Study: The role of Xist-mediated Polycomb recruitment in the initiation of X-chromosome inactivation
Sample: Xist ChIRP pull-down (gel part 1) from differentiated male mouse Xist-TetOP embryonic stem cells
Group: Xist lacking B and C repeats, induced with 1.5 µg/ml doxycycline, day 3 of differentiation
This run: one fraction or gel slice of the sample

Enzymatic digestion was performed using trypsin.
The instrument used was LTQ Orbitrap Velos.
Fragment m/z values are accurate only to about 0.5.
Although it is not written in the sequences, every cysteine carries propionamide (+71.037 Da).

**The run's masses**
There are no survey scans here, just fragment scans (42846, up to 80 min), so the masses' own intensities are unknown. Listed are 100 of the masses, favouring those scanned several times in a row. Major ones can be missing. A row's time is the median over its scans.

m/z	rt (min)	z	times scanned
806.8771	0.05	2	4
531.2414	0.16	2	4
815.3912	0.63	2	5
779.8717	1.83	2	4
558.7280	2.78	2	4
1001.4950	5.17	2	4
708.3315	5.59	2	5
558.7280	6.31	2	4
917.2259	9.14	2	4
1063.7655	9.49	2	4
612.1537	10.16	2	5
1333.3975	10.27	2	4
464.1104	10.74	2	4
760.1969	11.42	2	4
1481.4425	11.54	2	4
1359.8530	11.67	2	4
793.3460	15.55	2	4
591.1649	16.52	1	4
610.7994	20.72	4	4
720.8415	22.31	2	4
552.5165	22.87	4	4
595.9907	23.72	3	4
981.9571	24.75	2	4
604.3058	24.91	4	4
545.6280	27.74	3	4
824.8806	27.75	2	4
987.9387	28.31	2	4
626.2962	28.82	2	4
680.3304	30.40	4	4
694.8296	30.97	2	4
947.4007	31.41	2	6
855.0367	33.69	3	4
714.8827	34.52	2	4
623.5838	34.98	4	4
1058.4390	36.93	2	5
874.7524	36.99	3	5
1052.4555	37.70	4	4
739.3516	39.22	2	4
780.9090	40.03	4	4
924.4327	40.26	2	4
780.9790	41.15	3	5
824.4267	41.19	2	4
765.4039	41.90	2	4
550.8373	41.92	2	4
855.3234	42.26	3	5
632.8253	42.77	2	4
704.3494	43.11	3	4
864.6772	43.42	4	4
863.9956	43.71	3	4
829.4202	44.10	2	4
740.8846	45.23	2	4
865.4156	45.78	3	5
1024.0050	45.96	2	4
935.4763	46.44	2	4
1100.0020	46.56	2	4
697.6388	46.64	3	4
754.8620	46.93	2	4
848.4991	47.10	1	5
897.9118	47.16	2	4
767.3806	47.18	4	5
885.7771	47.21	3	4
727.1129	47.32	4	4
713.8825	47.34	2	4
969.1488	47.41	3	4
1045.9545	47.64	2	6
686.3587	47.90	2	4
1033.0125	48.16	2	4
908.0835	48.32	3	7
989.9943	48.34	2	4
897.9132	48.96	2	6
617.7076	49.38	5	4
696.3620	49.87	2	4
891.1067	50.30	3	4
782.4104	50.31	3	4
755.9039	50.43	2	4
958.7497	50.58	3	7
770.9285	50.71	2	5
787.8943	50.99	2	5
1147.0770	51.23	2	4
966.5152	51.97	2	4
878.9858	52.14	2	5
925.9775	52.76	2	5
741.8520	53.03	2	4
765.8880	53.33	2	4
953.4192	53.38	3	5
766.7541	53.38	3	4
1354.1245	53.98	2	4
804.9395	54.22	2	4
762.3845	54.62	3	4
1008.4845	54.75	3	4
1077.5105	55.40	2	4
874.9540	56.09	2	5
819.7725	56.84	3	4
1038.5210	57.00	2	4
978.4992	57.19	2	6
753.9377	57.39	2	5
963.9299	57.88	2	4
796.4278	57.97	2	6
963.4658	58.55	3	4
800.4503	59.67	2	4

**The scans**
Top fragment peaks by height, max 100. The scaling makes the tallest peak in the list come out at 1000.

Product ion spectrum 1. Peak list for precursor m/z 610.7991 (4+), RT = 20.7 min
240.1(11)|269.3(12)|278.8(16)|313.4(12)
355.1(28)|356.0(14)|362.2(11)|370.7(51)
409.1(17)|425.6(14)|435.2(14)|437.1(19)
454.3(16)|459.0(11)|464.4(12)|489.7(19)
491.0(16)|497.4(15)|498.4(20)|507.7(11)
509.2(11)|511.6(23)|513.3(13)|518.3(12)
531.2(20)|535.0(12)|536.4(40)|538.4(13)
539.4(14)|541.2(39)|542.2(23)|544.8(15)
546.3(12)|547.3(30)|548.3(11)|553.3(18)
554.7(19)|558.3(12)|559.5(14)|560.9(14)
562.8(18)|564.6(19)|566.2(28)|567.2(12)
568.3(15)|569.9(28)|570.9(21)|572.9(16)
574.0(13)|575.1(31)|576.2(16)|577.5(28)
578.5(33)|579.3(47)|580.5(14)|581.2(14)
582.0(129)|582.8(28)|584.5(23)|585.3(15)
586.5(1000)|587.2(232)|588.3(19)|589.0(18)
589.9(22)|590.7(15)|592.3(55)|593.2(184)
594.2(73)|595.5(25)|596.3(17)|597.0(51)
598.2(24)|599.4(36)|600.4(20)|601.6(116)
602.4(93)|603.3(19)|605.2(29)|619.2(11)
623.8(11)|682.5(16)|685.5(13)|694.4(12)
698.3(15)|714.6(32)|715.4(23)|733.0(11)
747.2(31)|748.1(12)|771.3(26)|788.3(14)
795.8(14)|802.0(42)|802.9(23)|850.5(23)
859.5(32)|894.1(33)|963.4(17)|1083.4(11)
Interpretation: SLVHEVGKPPQDVTDDS[+79.9663]PPSKK
Confidence: favoured
Lower-ranked matches: SLVHEVGKPPQDVTDDSPPS[+79.9663]KK (outside chance)
Same sequence; the site is what is uncertain.
Source protein: Msx2-interacting protein (Spen, Q62504)
Annotated peaks (best match):
* 370.7 = y7-H3PO4²⁺
* 566.2 = b5
* 567.2 = b5 iso1
* 586.5 = prec-H3PO4⁴⁺
* 587.2 = b11²⁺
* 802.0 = b15²⁺
* 850.5 = b8
* 859.5 = b16²⁺
* 894.1 = b17-H3PO4²⁺

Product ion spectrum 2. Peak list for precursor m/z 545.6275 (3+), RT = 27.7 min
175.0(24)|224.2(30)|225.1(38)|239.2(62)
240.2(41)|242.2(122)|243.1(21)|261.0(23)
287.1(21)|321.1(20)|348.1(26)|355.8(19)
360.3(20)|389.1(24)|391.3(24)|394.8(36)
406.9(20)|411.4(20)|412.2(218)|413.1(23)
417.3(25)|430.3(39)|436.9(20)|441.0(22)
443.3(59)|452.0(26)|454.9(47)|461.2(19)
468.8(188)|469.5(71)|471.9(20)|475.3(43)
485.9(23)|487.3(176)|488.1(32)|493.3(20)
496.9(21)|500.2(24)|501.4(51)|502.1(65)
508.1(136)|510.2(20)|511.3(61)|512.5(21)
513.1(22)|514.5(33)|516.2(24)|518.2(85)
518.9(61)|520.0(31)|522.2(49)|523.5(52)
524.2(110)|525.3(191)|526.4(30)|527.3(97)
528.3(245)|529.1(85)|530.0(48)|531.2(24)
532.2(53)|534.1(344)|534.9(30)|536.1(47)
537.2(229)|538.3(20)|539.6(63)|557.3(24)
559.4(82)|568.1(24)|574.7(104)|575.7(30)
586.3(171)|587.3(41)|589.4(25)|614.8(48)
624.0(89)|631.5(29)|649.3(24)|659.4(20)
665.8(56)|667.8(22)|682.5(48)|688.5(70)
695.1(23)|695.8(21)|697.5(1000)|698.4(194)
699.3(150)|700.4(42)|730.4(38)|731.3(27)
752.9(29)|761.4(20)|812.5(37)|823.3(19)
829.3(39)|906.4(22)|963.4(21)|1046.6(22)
Interpretation: LQM[+15.9949]EAPHIIVGTPGR
Confidence: secure
Source protein: Eukaryotic initiation factor 4A-I (Eif4a1, P60843)
Annotated peaks:
* 175.0 = y1
* 225.1 = b2-NH3
* 242.2 = b2
* 389.1 = b3
* 412.2 = b7²⁺ or y4-H2O
* 430.3 = y4
* 468.8 = b8²⁺
* 475.3 = y9²⁺
* 487.3 = y5
* 488.1 = y5 iso1
* 500.2 = b4-H2O
* 508.1 = y14³⁺
* 518.2 = b4
* 524.2 = y10²⁺
* 525.3 = b9²⁺
* 559.4 = y11²⁺
* 574.7 = b10²⁺
* 586.3 = y6
* 587.3 = y6 iso1
* 624.0 = y12²⁺
* 697.5 = y13²⁺
* 761.4 = y14²⁺
* 812.5 = y8
* 823.3 = b7
* 1046.6 = y10

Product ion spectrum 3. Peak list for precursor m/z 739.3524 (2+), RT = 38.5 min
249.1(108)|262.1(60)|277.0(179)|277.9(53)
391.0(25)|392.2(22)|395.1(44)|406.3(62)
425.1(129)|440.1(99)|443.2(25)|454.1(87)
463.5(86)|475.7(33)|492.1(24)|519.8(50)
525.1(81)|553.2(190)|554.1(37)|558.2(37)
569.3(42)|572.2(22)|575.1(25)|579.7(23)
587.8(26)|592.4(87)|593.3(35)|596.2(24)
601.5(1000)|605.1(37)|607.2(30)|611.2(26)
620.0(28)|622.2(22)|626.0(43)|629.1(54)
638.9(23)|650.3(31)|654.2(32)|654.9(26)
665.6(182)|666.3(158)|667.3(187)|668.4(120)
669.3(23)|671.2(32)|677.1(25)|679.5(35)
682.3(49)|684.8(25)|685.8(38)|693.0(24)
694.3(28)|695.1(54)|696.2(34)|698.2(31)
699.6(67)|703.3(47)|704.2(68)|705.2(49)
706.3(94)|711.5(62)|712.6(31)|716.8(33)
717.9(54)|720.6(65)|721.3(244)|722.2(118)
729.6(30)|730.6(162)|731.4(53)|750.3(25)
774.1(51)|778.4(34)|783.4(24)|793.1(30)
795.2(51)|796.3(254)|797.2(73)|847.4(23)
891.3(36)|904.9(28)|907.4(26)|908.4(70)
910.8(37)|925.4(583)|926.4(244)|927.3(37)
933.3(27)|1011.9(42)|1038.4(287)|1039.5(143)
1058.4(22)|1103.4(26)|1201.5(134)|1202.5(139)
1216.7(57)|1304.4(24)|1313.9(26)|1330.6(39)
Interpretation: FEYIEENKYSR
Confidence: secure
Source protein: Heterogeneous nuclear ribonucleoprotein U (Hnrnpu, Q8VEK3)
Annotated peaks:
* 249.1 = a2
* 262.1 = y2
* 277.0 = b2
* 425.1 = y3
* 440.1 = b3
* 454.1 = y7-H2O²⁺
* 463.5 = y7²⁺
* 525.1 = a4
* 553.2 = b4 or y4
* 592.4 = y9-H2O²⁺
* 601.5 = y9²⁺
* 650.3 = y5-NH3
* 665.6 = y10²⁺
* 667.3 = y5
* 682.3 = b5
* 730.6 = prec-H2O²⁺
* 778.4 = y6-H2O
* 796.3 = y6
* 797.2 = y6 iso1
* 925.4 = y7
* 926.4 = y7 iso1
* 1038.4 = y8
* 1039.5 = y8 iso1
* 1201.5 = y9
* 1330.6 = y10

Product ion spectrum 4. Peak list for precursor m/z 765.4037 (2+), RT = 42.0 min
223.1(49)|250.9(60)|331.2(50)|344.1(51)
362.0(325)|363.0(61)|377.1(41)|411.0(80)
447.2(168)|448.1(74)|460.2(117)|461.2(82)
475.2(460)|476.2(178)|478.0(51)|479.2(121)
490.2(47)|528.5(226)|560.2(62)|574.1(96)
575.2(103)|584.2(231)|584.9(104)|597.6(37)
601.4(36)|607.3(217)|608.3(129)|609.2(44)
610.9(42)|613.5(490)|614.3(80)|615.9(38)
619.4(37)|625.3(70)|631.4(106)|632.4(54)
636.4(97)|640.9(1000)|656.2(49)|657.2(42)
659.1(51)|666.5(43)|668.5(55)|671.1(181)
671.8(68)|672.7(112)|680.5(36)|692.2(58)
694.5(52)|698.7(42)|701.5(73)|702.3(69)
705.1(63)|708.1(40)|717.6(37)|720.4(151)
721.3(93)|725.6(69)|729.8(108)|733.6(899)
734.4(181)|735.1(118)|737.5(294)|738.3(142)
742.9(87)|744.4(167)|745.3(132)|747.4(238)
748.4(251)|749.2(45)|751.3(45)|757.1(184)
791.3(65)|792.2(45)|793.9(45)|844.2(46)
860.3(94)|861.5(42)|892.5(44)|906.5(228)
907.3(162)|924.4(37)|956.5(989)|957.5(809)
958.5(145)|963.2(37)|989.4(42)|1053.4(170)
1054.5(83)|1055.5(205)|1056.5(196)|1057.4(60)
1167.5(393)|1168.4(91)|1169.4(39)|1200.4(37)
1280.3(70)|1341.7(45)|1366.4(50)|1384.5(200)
Interpretation: [+42.0106]-M[+15.9949]DGIVPDIAVGTKR
Confidence: secure
Source protein: Polypyrimidine tract-binding protein 1 (Ptbp1, P17225)
Annotated peaks:
* 344.1 = b3-H2O
* 362.0 = b3
* 363.0 = b3 iso1
* 447.2 = a4
* 461.2 = y4
* 475.2 = b4
* 476.2 = b4 iso1
* 479.2 = y9²⁺
* 528.5 = y10²⁺
* 560.2 = y5
* 574.1 = b5
* 584.9 = y11²⁺
* 613.5 = y12²⁺
* 631.4 = y6
* 632.4 = y6 iso1
* 671.1 = y13²⁺ or b6
* 744.4 = y7
* 956.5 = y9
* 1055.5 = y10

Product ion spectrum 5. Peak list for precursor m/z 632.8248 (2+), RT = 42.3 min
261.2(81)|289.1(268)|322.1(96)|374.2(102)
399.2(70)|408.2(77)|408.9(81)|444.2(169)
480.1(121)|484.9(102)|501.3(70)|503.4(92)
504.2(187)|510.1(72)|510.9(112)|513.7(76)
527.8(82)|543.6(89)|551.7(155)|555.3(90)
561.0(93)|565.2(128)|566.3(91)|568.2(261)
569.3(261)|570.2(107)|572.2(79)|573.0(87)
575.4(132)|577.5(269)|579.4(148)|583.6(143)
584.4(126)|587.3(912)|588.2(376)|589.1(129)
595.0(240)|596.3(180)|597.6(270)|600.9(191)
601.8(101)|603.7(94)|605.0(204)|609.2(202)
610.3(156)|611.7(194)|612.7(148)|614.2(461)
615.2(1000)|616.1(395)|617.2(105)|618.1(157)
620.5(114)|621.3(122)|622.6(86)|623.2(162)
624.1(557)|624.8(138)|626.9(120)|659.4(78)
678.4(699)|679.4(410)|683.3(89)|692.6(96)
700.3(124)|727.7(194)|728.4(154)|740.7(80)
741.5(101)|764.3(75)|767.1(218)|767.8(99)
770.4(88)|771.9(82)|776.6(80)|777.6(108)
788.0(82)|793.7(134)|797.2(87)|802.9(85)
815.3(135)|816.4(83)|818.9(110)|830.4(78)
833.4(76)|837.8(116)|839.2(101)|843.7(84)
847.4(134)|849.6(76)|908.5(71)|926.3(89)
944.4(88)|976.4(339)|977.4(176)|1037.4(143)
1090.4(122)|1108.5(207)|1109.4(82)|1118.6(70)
Interpretation: RAPFDLFENR
Confidence: secure
Source protein: Heat shock protein HSP 90-alpha (Hsp90aa1, P07901)
Annotated peaks:
* 289.1 = y2
* 565.2 = y4
* 587.3 = b5
* 588.2 = b5 iso1
* 624.1 = prec-H2O²⁺
* 678.4 = y5
* 683.3 = b6-NH3
* 700.3 = b6
* 830.4 = b7-NH3
* 847.4 = b7
* 976.4 = b8
* 977.4 = b8 iso1
* 1108.5 = y9
* 1109.4 = y9 iso1

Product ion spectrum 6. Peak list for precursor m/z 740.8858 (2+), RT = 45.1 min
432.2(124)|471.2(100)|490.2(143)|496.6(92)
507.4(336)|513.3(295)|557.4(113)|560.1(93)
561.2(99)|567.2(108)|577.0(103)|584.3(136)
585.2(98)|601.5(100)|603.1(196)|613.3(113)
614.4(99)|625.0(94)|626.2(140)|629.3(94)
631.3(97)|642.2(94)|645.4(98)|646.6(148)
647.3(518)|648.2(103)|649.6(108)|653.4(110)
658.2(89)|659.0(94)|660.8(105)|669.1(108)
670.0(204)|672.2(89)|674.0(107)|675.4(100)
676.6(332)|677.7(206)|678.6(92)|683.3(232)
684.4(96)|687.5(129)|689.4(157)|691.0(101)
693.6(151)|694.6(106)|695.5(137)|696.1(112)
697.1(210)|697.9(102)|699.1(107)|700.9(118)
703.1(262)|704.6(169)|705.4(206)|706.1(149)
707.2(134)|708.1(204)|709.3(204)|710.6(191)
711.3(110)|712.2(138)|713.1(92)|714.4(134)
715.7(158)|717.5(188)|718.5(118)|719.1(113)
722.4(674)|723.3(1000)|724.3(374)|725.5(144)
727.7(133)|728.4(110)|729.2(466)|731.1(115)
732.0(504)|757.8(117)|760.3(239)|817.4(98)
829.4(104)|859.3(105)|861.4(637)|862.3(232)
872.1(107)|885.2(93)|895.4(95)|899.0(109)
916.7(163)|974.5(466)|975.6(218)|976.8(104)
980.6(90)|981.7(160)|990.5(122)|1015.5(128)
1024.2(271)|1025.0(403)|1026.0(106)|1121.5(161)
Interpretation: STGNFLTLSQAVDK
Confidence: secure
Source protein: Leucine--tRNA ligase, cytoplasmic (Lars1, Q8BMJ2)
Annotated peaks:
* 432.2 = y4
* 490.2 = b5-NH3
* 603.1 = b6-NH3
* 629.3 = y6-H2O
* 647.3 = y6
* 648.2 = y6 iso1
* 732.0 = prec-H2O²⁺
* 760.3 = y7
* 817.4 = b8-NH3
* 861.4 = y8
* 862.3 = y8 iso1
* 974.5 = y9
* 975.6 = y9 iso1
* 1121.5 = y10

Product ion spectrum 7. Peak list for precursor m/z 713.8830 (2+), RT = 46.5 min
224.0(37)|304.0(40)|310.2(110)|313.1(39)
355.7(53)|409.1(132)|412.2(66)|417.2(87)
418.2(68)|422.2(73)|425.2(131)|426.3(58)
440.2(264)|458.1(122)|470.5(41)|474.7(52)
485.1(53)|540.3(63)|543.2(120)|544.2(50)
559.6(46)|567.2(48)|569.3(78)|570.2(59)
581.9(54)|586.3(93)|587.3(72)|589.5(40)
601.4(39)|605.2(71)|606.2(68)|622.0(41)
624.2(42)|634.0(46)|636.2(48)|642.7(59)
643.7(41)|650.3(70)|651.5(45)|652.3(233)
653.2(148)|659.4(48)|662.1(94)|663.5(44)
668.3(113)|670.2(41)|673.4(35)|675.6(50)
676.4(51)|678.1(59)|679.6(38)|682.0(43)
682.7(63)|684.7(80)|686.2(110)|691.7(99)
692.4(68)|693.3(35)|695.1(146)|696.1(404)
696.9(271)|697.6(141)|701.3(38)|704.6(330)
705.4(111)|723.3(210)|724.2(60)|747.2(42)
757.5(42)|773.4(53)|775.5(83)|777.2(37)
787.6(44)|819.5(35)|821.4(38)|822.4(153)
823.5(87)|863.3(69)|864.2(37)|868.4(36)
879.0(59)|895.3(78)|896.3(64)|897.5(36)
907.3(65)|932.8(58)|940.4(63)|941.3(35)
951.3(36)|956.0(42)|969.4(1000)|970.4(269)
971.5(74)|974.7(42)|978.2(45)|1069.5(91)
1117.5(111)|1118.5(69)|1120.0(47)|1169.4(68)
Interpretation: LGSTVFVANLDYK
Confidence: secure
Source protein: Heterogeneous nuclear ribonucleoprotein M (Hnrnpm, Q9D0E1)
Annotated peaks:
* 310.2 = y2
* 425.2 = y3
* 440.2 = b5-H2O
* 458.1 = b5
* 605.2 = b6
* 652.3 = y5
* 704.6 = prec-H2O²⁺
* 723.3 = y6
* 724.2 = y6 iso1
* 775.5 = b8
* 822.4 = y7
* 823.5 = y7 iso1
* 969.4 = y8
* 970.4 = y8 iso1
* 1117.5 = b11
* 1118.5 = b11 iso1

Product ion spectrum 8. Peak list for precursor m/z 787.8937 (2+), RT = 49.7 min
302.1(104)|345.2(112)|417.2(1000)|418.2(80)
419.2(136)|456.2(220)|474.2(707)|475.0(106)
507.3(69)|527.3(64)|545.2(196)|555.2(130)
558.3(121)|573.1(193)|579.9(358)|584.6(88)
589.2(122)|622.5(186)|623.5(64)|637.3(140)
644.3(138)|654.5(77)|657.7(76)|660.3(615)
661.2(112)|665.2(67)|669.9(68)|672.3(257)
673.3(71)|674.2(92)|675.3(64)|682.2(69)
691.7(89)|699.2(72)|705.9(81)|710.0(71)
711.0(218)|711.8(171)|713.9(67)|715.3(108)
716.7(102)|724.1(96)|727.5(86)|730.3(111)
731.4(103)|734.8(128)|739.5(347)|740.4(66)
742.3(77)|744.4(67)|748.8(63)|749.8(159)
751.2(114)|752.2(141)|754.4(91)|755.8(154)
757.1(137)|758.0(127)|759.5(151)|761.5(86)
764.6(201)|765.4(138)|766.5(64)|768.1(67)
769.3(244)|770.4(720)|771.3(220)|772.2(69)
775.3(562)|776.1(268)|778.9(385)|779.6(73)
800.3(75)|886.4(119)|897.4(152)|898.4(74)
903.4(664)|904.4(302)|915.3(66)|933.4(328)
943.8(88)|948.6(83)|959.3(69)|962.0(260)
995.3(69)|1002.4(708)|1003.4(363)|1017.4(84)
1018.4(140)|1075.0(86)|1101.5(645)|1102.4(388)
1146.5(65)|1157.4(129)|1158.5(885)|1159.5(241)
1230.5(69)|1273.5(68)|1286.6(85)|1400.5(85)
Interpretation: PGFDGVVKDADEAVR
Confidence: secure
Source protein: Propionyl-CoA carboxylase alpha chain, mitochondrial (Pcca, Q91ZA3)
Annotated peaks:
* 302.1 = b3
* 345.2 = y3
* 417.2 = b4
* 418.2 = b4 iso1
* 456.2 = y4-H2O or b5-H2O
* 474.2 = y4
* 545.2 = a6
* 555.2 = b6-H2O
* 573.1 = b6
* 579.9 = y11²⁺
* 589.2 = y5
* 637.3 = y12²⁺
* 644.3 = a7
* 660.3 = y6
* 661.2 = y6 iso1
* 672.3 = b7
* 673.3 = b7 iso1
* 711.0 = y13²⁺
* 739.5 = y14²⁺
* 775.3 = y7
* 776.1 = y7 iso1
* 778.9 = prec-H2O²⁺
* 800.3 = b8
* 886.4 = y8-NH3
* 897.4 = b9-H2O
* 903.4 = y8
* 904.4 = y8 iso1
* 915.3 = b9
* 1002.4 = y9
* 1003.4 = y9 iso1
* 1101.5 = y10 or b11
* 1158.5 = y11
* 1159.5 = y11 iso1
* 1230.5 = b12
* 1400.5 = b14

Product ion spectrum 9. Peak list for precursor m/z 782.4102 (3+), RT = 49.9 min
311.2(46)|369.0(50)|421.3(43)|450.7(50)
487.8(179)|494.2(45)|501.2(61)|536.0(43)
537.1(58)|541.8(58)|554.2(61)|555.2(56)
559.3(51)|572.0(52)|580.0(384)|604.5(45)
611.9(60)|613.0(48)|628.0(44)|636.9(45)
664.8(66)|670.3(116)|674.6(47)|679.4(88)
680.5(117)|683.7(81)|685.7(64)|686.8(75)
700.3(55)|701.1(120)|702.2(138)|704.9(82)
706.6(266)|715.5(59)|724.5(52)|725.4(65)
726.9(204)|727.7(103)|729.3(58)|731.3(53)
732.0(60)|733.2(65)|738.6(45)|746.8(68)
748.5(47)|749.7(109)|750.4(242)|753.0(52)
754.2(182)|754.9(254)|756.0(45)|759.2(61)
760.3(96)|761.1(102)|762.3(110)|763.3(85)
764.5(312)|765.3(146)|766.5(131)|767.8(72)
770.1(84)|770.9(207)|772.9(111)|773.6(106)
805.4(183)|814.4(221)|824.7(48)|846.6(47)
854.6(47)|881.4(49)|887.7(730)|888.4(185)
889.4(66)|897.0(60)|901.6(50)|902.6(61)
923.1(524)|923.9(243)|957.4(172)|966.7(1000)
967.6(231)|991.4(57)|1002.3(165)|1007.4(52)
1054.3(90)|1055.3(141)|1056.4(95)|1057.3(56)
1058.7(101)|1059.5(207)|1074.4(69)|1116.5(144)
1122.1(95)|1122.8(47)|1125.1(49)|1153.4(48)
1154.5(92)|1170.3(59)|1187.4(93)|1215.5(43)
Interpretation: LDNASAFQGAVISPHYDSLLVK
Confidence: secure
Source protein: Pyruvate carboxylase, mitochondrial (Pc, Q05920)
Annotated peaks:
* 487.8 = y8²⁺
* 501.2 = b5
* 554.2 = b6-H2O
* 559.3 = y5
* 580.0 = y10²⁺
* 702.2 = b7-NH3
* 706.6 = y20³⁺
* 750.4 = y14²⁺
* 754.9 = b15²⁺
* 814.4 = y15²⁺
* 887.7 = y16²⁺
* 923.1 = y17²⁺
* 966.7 = y18²⁺
* 1002.3 = y19²⁺
* 1059.5 = y20²⁺
* 1116.5 = y21²⁺
* 1187.4 = b12

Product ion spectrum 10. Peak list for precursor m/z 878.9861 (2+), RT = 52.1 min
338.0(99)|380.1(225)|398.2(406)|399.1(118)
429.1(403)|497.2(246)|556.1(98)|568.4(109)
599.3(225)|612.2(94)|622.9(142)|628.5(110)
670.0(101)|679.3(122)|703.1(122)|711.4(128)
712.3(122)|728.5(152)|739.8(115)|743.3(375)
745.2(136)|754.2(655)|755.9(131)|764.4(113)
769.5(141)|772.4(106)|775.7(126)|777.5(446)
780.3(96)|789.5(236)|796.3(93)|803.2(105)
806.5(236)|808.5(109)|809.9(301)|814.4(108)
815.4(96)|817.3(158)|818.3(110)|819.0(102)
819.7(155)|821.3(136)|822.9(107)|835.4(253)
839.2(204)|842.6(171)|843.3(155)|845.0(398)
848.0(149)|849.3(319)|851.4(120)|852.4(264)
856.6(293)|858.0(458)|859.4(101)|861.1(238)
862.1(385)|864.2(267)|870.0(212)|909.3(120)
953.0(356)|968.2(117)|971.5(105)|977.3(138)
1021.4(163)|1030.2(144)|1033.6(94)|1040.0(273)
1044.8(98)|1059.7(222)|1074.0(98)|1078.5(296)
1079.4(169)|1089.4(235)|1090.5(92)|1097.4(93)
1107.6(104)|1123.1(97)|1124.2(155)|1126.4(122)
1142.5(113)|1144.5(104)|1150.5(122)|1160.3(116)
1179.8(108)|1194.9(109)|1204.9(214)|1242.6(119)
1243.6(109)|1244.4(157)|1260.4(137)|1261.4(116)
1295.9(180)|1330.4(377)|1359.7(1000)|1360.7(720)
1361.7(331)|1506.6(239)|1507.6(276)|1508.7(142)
Interpretation: IHFPLATYAPVISAEK
Confidence: secure
Source protein: Tubulin alpha-1A chain (Tuba1a, P68369) (or a close relative)
Annotated peaks:
* 380.1 = b3-H2O
* 398.2 = b3
* 399.1 = b3 iso1
* 679.3 = b6
* 743.3 = y7
* 754.2 = y14²⁺
* 780.3 = b7
* 796.3 = y8-H2O
* 814.4 = y8
* 870.0 = prec-H2O²⁺
* 977.3 = y9
* 1078.5 = y10
* 1079.4 = y10 iso1
* 1359.7 = y13
* 1360.7 = y13 iso1
* 1506.6 = y14
* 1507.6 = y14 iso1

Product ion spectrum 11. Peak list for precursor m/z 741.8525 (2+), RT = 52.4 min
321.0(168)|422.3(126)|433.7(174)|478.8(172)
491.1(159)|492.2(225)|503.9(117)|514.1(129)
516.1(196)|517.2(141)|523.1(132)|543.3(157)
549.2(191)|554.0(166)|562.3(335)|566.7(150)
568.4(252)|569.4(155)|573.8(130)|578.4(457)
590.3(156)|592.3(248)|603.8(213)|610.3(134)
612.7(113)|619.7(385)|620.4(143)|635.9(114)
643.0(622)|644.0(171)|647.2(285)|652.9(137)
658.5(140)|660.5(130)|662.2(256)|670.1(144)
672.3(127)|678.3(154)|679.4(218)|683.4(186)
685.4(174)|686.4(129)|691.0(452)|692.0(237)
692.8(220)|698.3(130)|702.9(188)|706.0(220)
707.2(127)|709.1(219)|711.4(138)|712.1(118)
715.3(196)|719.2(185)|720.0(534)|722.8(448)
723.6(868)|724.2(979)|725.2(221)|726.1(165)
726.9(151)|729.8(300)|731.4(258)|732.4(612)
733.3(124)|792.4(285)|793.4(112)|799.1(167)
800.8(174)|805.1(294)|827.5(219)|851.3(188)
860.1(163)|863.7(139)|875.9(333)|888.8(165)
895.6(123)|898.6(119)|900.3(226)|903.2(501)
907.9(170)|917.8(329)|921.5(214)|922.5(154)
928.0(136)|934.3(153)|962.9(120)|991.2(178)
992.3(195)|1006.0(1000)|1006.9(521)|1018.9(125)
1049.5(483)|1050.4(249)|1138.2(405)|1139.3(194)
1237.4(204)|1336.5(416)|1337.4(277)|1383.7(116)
Interpretation: [+42.0106]-M[+15.9949]MLGAEGGEGFVVK
Confidence: favoured
Lower-ranked matches: [+42.0106]-MM[+15.9949]LGAEGGEGFVVK (outside chance)
Same sequence; the site is what is uncertain.
Source protein: Heterogeneous nuclear ribonucleoprotein H (Hnrnph1, O35737)
Annotated peaks (best match):
* 321.0 = b2
* 491.1 = b4
* 492.2 = y4
* 549.2 = y5
* 562.3 = b5
* 678.3 = y6
* 691.0 = b6
* 692.0 = b6 iso1
* 732.4 = prec-H2O²⁺
* 792.4 = y8
* 793.4 = y8 iso1
* 805.1 = b8
* 921.5 = y9
* 922.5 = y9 iso1
* 934.3 = b9
* 991.2 = b10
* 992.3 = y10
* 1049.5 = y11
* 1050.4 = y11 iso1
* 1138.2 = b11
* 1139.3 = b11 iso1
* 1237.4 = b12
* 1336.5 = b13
* 1337.4 = b13 iso1

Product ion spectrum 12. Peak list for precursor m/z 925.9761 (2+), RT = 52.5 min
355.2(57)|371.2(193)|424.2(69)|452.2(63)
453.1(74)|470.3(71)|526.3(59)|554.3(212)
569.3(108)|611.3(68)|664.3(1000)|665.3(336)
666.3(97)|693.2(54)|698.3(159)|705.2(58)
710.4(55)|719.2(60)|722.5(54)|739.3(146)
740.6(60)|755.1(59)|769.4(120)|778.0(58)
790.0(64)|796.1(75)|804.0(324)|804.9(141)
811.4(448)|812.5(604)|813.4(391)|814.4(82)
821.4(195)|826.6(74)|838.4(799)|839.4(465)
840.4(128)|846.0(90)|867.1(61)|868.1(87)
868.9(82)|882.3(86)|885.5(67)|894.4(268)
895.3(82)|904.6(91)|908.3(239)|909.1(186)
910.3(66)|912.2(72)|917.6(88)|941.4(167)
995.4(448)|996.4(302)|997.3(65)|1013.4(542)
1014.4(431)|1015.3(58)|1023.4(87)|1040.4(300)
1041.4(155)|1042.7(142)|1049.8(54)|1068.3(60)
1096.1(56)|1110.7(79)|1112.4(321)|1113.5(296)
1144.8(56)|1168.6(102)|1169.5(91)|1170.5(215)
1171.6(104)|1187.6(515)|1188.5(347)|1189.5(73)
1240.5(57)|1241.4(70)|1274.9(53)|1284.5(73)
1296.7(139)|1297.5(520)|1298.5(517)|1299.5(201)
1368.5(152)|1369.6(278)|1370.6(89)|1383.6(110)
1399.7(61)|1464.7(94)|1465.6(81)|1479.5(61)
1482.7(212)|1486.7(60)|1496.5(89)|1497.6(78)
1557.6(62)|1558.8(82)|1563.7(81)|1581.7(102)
Interpretation: IIQQAGQVWFPDSAYK
Confidence: secure
Source protein: Acetyl-CoA carboxylase 2 (Acacb, E9Q4Z2)
Annotated peaks:
* 355.2 = b3
* 526.3 = a5
* 554.3 = b5
* 611.3 = b6
* 739.3 = b7
* 821.4 = b8-NH3
* 838.4 = b8
* 839.4 = b8 iso1
* 1013.4 = y8
* 1014.4 = y8 iso1
* 1112.4 = y9
* 1240.5 = y10
* 1297.5 = y11
* 1298.5 = y11 iso1
* 1368.5 = y12
* 1383.6 = b12
* 1496.5 = y13
* 1497.6 = y13 iso1

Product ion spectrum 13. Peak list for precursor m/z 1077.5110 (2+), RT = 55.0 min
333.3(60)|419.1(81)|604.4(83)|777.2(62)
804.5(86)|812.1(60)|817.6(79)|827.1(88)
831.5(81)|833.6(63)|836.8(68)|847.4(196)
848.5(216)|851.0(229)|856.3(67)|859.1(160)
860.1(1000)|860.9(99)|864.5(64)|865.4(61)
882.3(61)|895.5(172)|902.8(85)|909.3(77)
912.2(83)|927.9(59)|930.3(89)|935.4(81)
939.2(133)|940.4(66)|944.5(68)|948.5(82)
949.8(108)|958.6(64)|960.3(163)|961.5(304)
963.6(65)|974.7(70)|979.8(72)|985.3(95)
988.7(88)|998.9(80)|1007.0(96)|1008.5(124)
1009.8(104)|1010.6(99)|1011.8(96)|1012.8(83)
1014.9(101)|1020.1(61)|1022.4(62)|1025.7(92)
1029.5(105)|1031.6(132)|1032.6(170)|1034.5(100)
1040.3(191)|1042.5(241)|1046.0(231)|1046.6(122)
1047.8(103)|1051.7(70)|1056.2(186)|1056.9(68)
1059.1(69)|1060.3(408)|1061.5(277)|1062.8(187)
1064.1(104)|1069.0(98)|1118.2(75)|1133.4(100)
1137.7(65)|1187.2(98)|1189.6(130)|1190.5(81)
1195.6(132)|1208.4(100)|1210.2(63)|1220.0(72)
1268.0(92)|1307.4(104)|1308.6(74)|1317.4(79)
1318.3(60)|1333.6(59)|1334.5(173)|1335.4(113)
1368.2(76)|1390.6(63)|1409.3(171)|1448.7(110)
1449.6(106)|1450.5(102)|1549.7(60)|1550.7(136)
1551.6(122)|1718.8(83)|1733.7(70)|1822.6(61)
Interpretation: YDSAPATDGSGTALGWTVAWK
Confidence: secure
Source protein: Streptavidin (P22629, Streptomyces avidinii), a common contaminant
Annotated peaks:
* 333.3 = y2
* 419.1 = b4-H2O
* 604.4 = y5
* 847.4 = y7
* 960.3 = y8
* 1022.4 = b11
* 1031.6 = y9
* 1189.6 = y11
* 1190.5 = y11 iso1
* 1307.4 = b14
* 1308.6 = b14 iso1
* 1333.6 = y13
* 1448.7 = y14
* 1449.6 = y14 iso1
* 1549.7 = y15
* 1550.7 = b16
* 1551.6 = b16 iso1

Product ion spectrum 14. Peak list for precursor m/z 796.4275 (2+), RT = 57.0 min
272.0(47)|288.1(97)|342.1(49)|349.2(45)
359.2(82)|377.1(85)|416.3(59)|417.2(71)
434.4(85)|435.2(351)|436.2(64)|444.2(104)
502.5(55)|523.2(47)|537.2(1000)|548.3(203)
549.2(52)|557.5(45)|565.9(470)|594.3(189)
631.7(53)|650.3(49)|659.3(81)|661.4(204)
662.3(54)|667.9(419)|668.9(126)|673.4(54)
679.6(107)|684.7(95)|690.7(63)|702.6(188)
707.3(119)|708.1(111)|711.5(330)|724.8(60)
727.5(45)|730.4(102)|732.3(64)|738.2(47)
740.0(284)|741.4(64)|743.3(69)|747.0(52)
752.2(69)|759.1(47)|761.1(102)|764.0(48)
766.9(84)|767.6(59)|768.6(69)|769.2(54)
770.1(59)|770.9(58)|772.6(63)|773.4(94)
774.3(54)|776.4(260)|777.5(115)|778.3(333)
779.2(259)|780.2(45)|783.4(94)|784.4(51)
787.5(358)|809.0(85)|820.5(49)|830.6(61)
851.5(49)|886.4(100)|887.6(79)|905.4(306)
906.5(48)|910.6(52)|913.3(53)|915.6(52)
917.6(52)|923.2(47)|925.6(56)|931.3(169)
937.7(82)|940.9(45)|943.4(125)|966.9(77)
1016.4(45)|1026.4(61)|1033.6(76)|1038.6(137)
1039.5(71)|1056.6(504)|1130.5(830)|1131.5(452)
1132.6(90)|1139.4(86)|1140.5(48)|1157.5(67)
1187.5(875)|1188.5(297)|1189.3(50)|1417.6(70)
Interpretation: IGSFGPQEDLLFLR
Confidence: secure
Source protein: Acetyl-CoA carboxylase 1 (Acaca, Q5SWU9)
Annotated peaks:
* 288.1 = y2
* 377.1 = a4
* 417.2 = y3-H2O
* 435.2 = y3
* 436.2 = y3 iso1
* 444.2 = b5-H2O
* 548.3 = y4
* 549.2 = y4 iso1
* 565.9 = y9²⁺
* 594.3 = y10²⁺
* 661.4 = y5
* 662.3 = y5 iso1
* 667.9 = y11²⁺
* 711.5 = y12²⁺
* 740.0 = y13²⁺
* 776.4 = y6
* 777.5 = y6 iso1
* 787.5 = prec-H2O²⁺
* 905.4 = y7
* 906.5 = y7 iso1
* 913.3 = b9-H2O
* 931.3 = b9
* 1026.4 = b10-H2O
* 1033.6 = y8
* 1130.5 = y9
* 1131.5 = y9 iso1
* 1157.5 = b11
* 1187.5 = y10
* 1188.5 = y10 iso1
* 1417.6 = b13

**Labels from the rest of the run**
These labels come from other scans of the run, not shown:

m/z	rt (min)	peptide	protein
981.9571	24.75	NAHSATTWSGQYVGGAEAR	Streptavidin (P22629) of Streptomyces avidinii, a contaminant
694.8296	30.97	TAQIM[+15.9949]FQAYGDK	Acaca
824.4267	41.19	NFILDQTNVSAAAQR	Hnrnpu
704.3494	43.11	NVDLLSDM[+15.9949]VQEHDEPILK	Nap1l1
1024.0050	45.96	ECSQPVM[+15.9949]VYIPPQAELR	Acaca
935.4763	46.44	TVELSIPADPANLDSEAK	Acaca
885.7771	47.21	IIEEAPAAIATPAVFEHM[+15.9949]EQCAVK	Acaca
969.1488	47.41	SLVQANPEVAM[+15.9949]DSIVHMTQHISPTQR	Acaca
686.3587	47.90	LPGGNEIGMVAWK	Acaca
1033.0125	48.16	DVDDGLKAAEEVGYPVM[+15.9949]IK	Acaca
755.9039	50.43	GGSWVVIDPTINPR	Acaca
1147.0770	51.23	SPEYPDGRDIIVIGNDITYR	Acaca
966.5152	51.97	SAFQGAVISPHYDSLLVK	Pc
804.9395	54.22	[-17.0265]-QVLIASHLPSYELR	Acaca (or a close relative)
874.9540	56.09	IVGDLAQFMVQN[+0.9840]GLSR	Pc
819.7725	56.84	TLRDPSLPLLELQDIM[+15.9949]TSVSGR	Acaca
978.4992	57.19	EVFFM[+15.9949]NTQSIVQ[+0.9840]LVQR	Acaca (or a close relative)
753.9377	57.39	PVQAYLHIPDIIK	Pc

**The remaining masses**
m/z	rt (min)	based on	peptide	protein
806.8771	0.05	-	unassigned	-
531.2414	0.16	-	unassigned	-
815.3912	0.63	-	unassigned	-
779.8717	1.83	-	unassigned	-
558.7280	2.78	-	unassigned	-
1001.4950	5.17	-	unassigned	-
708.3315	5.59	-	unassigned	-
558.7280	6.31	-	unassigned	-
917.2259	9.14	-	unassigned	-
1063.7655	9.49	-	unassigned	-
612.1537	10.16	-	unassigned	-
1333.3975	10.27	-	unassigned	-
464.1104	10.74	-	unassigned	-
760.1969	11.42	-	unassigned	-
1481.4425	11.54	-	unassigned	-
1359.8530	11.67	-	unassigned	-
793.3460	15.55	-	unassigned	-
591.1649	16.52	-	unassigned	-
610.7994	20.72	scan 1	SLVHEVGKPPQDVTDDS[+79.9663]PPSKK (site uncertain)	Spen
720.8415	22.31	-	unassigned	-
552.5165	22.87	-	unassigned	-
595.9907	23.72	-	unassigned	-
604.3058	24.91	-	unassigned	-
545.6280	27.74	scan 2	LQM[+15.9949]EAPHIIVGTPGR	Eif4a1
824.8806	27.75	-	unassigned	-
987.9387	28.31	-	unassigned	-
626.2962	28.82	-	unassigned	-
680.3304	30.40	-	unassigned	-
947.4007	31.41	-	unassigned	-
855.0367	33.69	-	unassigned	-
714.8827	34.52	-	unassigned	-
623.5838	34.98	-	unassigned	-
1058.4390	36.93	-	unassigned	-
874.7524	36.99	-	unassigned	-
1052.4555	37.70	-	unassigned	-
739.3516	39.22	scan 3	FEYIEENKYSR	Hnrnpu
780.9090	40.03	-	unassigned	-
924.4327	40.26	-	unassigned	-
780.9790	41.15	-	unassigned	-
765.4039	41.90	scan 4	[+42.0106]-M[+15.9949]DGIVPDIAVGTKR	Ptbp1
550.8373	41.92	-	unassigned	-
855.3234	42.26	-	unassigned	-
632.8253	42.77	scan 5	RAPFDLFENR	Hsp90aa1
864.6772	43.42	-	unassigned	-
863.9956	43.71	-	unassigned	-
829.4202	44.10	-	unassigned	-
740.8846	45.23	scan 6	STGNFLTLSQAVDK	Lars1
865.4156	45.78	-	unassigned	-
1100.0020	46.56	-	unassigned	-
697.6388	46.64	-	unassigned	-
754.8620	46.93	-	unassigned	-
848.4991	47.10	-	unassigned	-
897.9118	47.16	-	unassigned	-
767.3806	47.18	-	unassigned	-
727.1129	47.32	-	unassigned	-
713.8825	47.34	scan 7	LGSTVFVANLDYK	Hnrnpm
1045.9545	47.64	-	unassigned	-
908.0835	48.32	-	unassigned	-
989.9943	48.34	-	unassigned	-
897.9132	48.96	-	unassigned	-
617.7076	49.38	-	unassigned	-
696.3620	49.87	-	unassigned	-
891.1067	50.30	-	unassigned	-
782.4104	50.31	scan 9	LDNASAFQGAVISPHYDSLLVK	Pc
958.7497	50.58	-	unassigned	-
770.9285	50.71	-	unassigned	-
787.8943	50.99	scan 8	PGFDGVVKDADEAVR	Pcca
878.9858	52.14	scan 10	IHFPLATYAPVISAEK	Tuba1a (or a close relative)
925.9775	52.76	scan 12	IIQQAGQVWFPDSAYK	Acacb
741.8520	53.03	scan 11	[+42.0106]-M[+15.9949]MLGAEGGEGFVVK (site uncertain)	Hnrnph1
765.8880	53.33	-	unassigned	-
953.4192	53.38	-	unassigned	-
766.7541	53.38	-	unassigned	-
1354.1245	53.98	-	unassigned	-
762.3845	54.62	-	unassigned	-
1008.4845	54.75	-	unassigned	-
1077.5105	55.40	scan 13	YDSAPATDGSGTALGWTVAWK	Streptavidin (P22629) of Streptomyces avidinii, a contaminant
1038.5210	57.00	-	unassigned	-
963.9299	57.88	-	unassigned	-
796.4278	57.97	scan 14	IGSFGPQEDLLFLR	Acaca
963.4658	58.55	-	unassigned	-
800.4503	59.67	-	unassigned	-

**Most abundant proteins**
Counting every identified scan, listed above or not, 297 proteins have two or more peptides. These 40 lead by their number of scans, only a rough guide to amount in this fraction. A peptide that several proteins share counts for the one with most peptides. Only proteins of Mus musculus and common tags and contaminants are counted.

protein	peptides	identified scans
Acetyl-CoA carboxylase 1 (Acaca, Q5SWU9)	224	467
Pyruvate carboxylase, mitochondrial (Pc, Q05920)	98	204
Heterogeneous nuclear ribonucleoprotein U (Hnrnpu, Q8VEK3)	48	124
Msx2-interacting protein (Spen, Q62504)	87	120
Heterogeneous nuclear ribonucleoprotein M (Hnrnpm, Q9D0E1)	48	105
Propionyl-CoA carboxylase alpha chain, mitochondrial (Pcca, Q91ZA3)	47	87
Keratin, type II cytoskeletal 1 (KRT1, P04264, Homo sapiens), a common contaminant	45	60
Methylcrotonoyl-CoA carboxylase subunit alpha, mitochondrial (Mccc1, Q99MR8)	35	59
ATP-dependent RNA helicase A (Dhx9, O70133)	31	55
Probable ATP-dependent RNA helicase DDX5 (Ddx5, Q61656)	36	50
CDKN1A interacting zinc finger protein 1 (Ciz1, A2AN61)	23	42
E3 ubiquitin-protein ligase BRE1B (Rnf40, Q3U319)	29	41
Keratin, type I cytoskeletal 10 (KRT10, P13645, Homo sapiens), a common contaminant	25	39
60 kDa heat shock protein, mitochondrial (Hspd1, P63038)	23	39
Stress-70 protein, mitochondrial (Hspa9, P38647)	25	38
Heterogeneous nuclear ribonucleoprotein K (Hnrnpk, P61979)	20	35
Protein virilizer homolog (Virma, A2AIV2)	22	34
Myelin expression factor 2 (Myef2, Q8C854)	20	34
Acetyl-CoA carboxylase 2 (Acacb, E9Q4Z2)	24	32
RNA-binding protein 15 (Rbm15, Q0VBL3)	23	32
Heterogeneous nuclear ribonucleoprotein A3 (Hnrnpa3, Q8BG05)	22	30
Methylcrotonoyl-CoA carboxylase beta chain, mitochondrial (Mccc2, Q3ULD5)	18	30
E3 ubiquitin-protein ligase BRE1A (Rnf20, Q5DTM8)	23	29
Streptavidin (P22629, Streptomyces avidinii), a common contaminant	11	29
Heat shock protein HSP 90-beta (Hsp90ab1, P11499)	19	28
Heterogeneous nuclear ribonucleoproteins A2/B1 (Hnrnpa2b1, O88569)	19	28
Keratin, type I cytoskeletal 9 (KRT9, P35527, Homo sapiens), a common contaminant	22	27
Elongation factor 2 (Eef2, P58252)	20	27
Tubulin alpha-1A chain (Tuba1a, P68369) (or a close relative)	13	27
Heat shock cognate 71 kDa protein (Hspa8, P63017)	18	26
Heterogeneous nuclear ribonucleoprotein L (Hnrnpl, Q8R081)	18	26
Keratin, type II cytoskeletal 2 epidermal (KRT2, P35908, Homo sapiens), a common contaminant	18	26
Zinc finger RNA-binding protein (Zfr, O88532)	16	26
Tubulin beta-5 chain (Tubb5, P99024)	18	25
Polypyrimidine tract-binding protein 1 (Ptbp1, P17225)	15	25
Heterogeneous nuclear ribonucleoprotein H (Hnrnph1, O35737)	14	25
Heterogeneous nuclear ribonucleoprotein U-like protein 2 (Hnrnpul2, Q00PI9)	16	24
Zinc finger CCCH domain-containing protein 13 (Zc3h13, E9Q784)	19	23
Propionyl-CoA carboxylase beta chain, mitochondrial (Pccb, Q99MN9)	18	23
Eukaryotic initiation factor 4A-I (Eif4a1, P60843)	11	23

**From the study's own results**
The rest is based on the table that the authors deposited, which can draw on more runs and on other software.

Proteins retrieved with Xist RNA lacking the B and C repeats in differentiating male mouse embryonic stem cells

Xist is the long non-coding RNA that coats one X chromosome and silences it during X-chromosome inactivation. Here Xist was switched on with doxycycline from its own locus in male mouse embryonic stem cells, using a version whose B and C repeats, needed to recruit Polycomb complexes, had been deleted by genome editing. After three days of differentiation, cells were cross-linked and Xist was captured with antisense probes (ChIRP), and the co-purified proteins were identified by mass spectrometry. The comparison is against the same capture from cells carrying full-length inducible Xist grown without doxycycline, where Xist is essentially not expressed.

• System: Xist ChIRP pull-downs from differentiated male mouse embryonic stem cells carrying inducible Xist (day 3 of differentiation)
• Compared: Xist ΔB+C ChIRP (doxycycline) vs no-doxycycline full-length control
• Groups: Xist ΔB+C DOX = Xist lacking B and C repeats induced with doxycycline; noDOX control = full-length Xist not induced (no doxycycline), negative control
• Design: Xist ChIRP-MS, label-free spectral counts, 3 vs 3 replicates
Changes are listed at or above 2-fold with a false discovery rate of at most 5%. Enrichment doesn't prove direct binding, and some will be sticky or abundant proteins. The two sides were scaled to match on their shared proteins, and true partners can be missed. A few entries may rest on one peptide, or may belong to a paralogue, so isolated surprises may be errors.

Of 1356 proteins tested, 13 were enriched.

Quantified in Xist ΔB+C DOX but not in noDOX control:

| gene name | replicates detected |
| --- | --- |
| Rbm15 | 3/3 |
| Rbmxl1 | 3/3 |
| Hnrnpul2 | 3/3 |
| Rnf40 | 3/3 |
| Ilf3 | 3/3 |
| Rnf20 | 3/3 |
| Wtap | 3/3 |
| Alyref | 3/3 |
| Celf1 | 3/3 |
| Hnrnpdl | 3/3 |
| Ilf2 | 3/3 |
| Srsf9 | 3/3 |
| Pnn | 3/3 |

The proteins detected only with the induced mutant RNA include several long-established Xist partners: the m6A methyltransferase adaptors RBM15 and WTAP, the ubiquitin ligases RNF20 and RNF40, and RNA-binding proteins such as hnRNP U-like 2, ILF2/ILF3 and CELF1. Several of these are known to bind the A repeat, which this mutant keeps. The control cells carry a different Xist allele and were not treated with doxycycline, and spectral counts in such pull-downs are low, so small differences should be read with caution. Each condition appears to come from a single pull-down split into three gel fractions, not from independent biological replicates.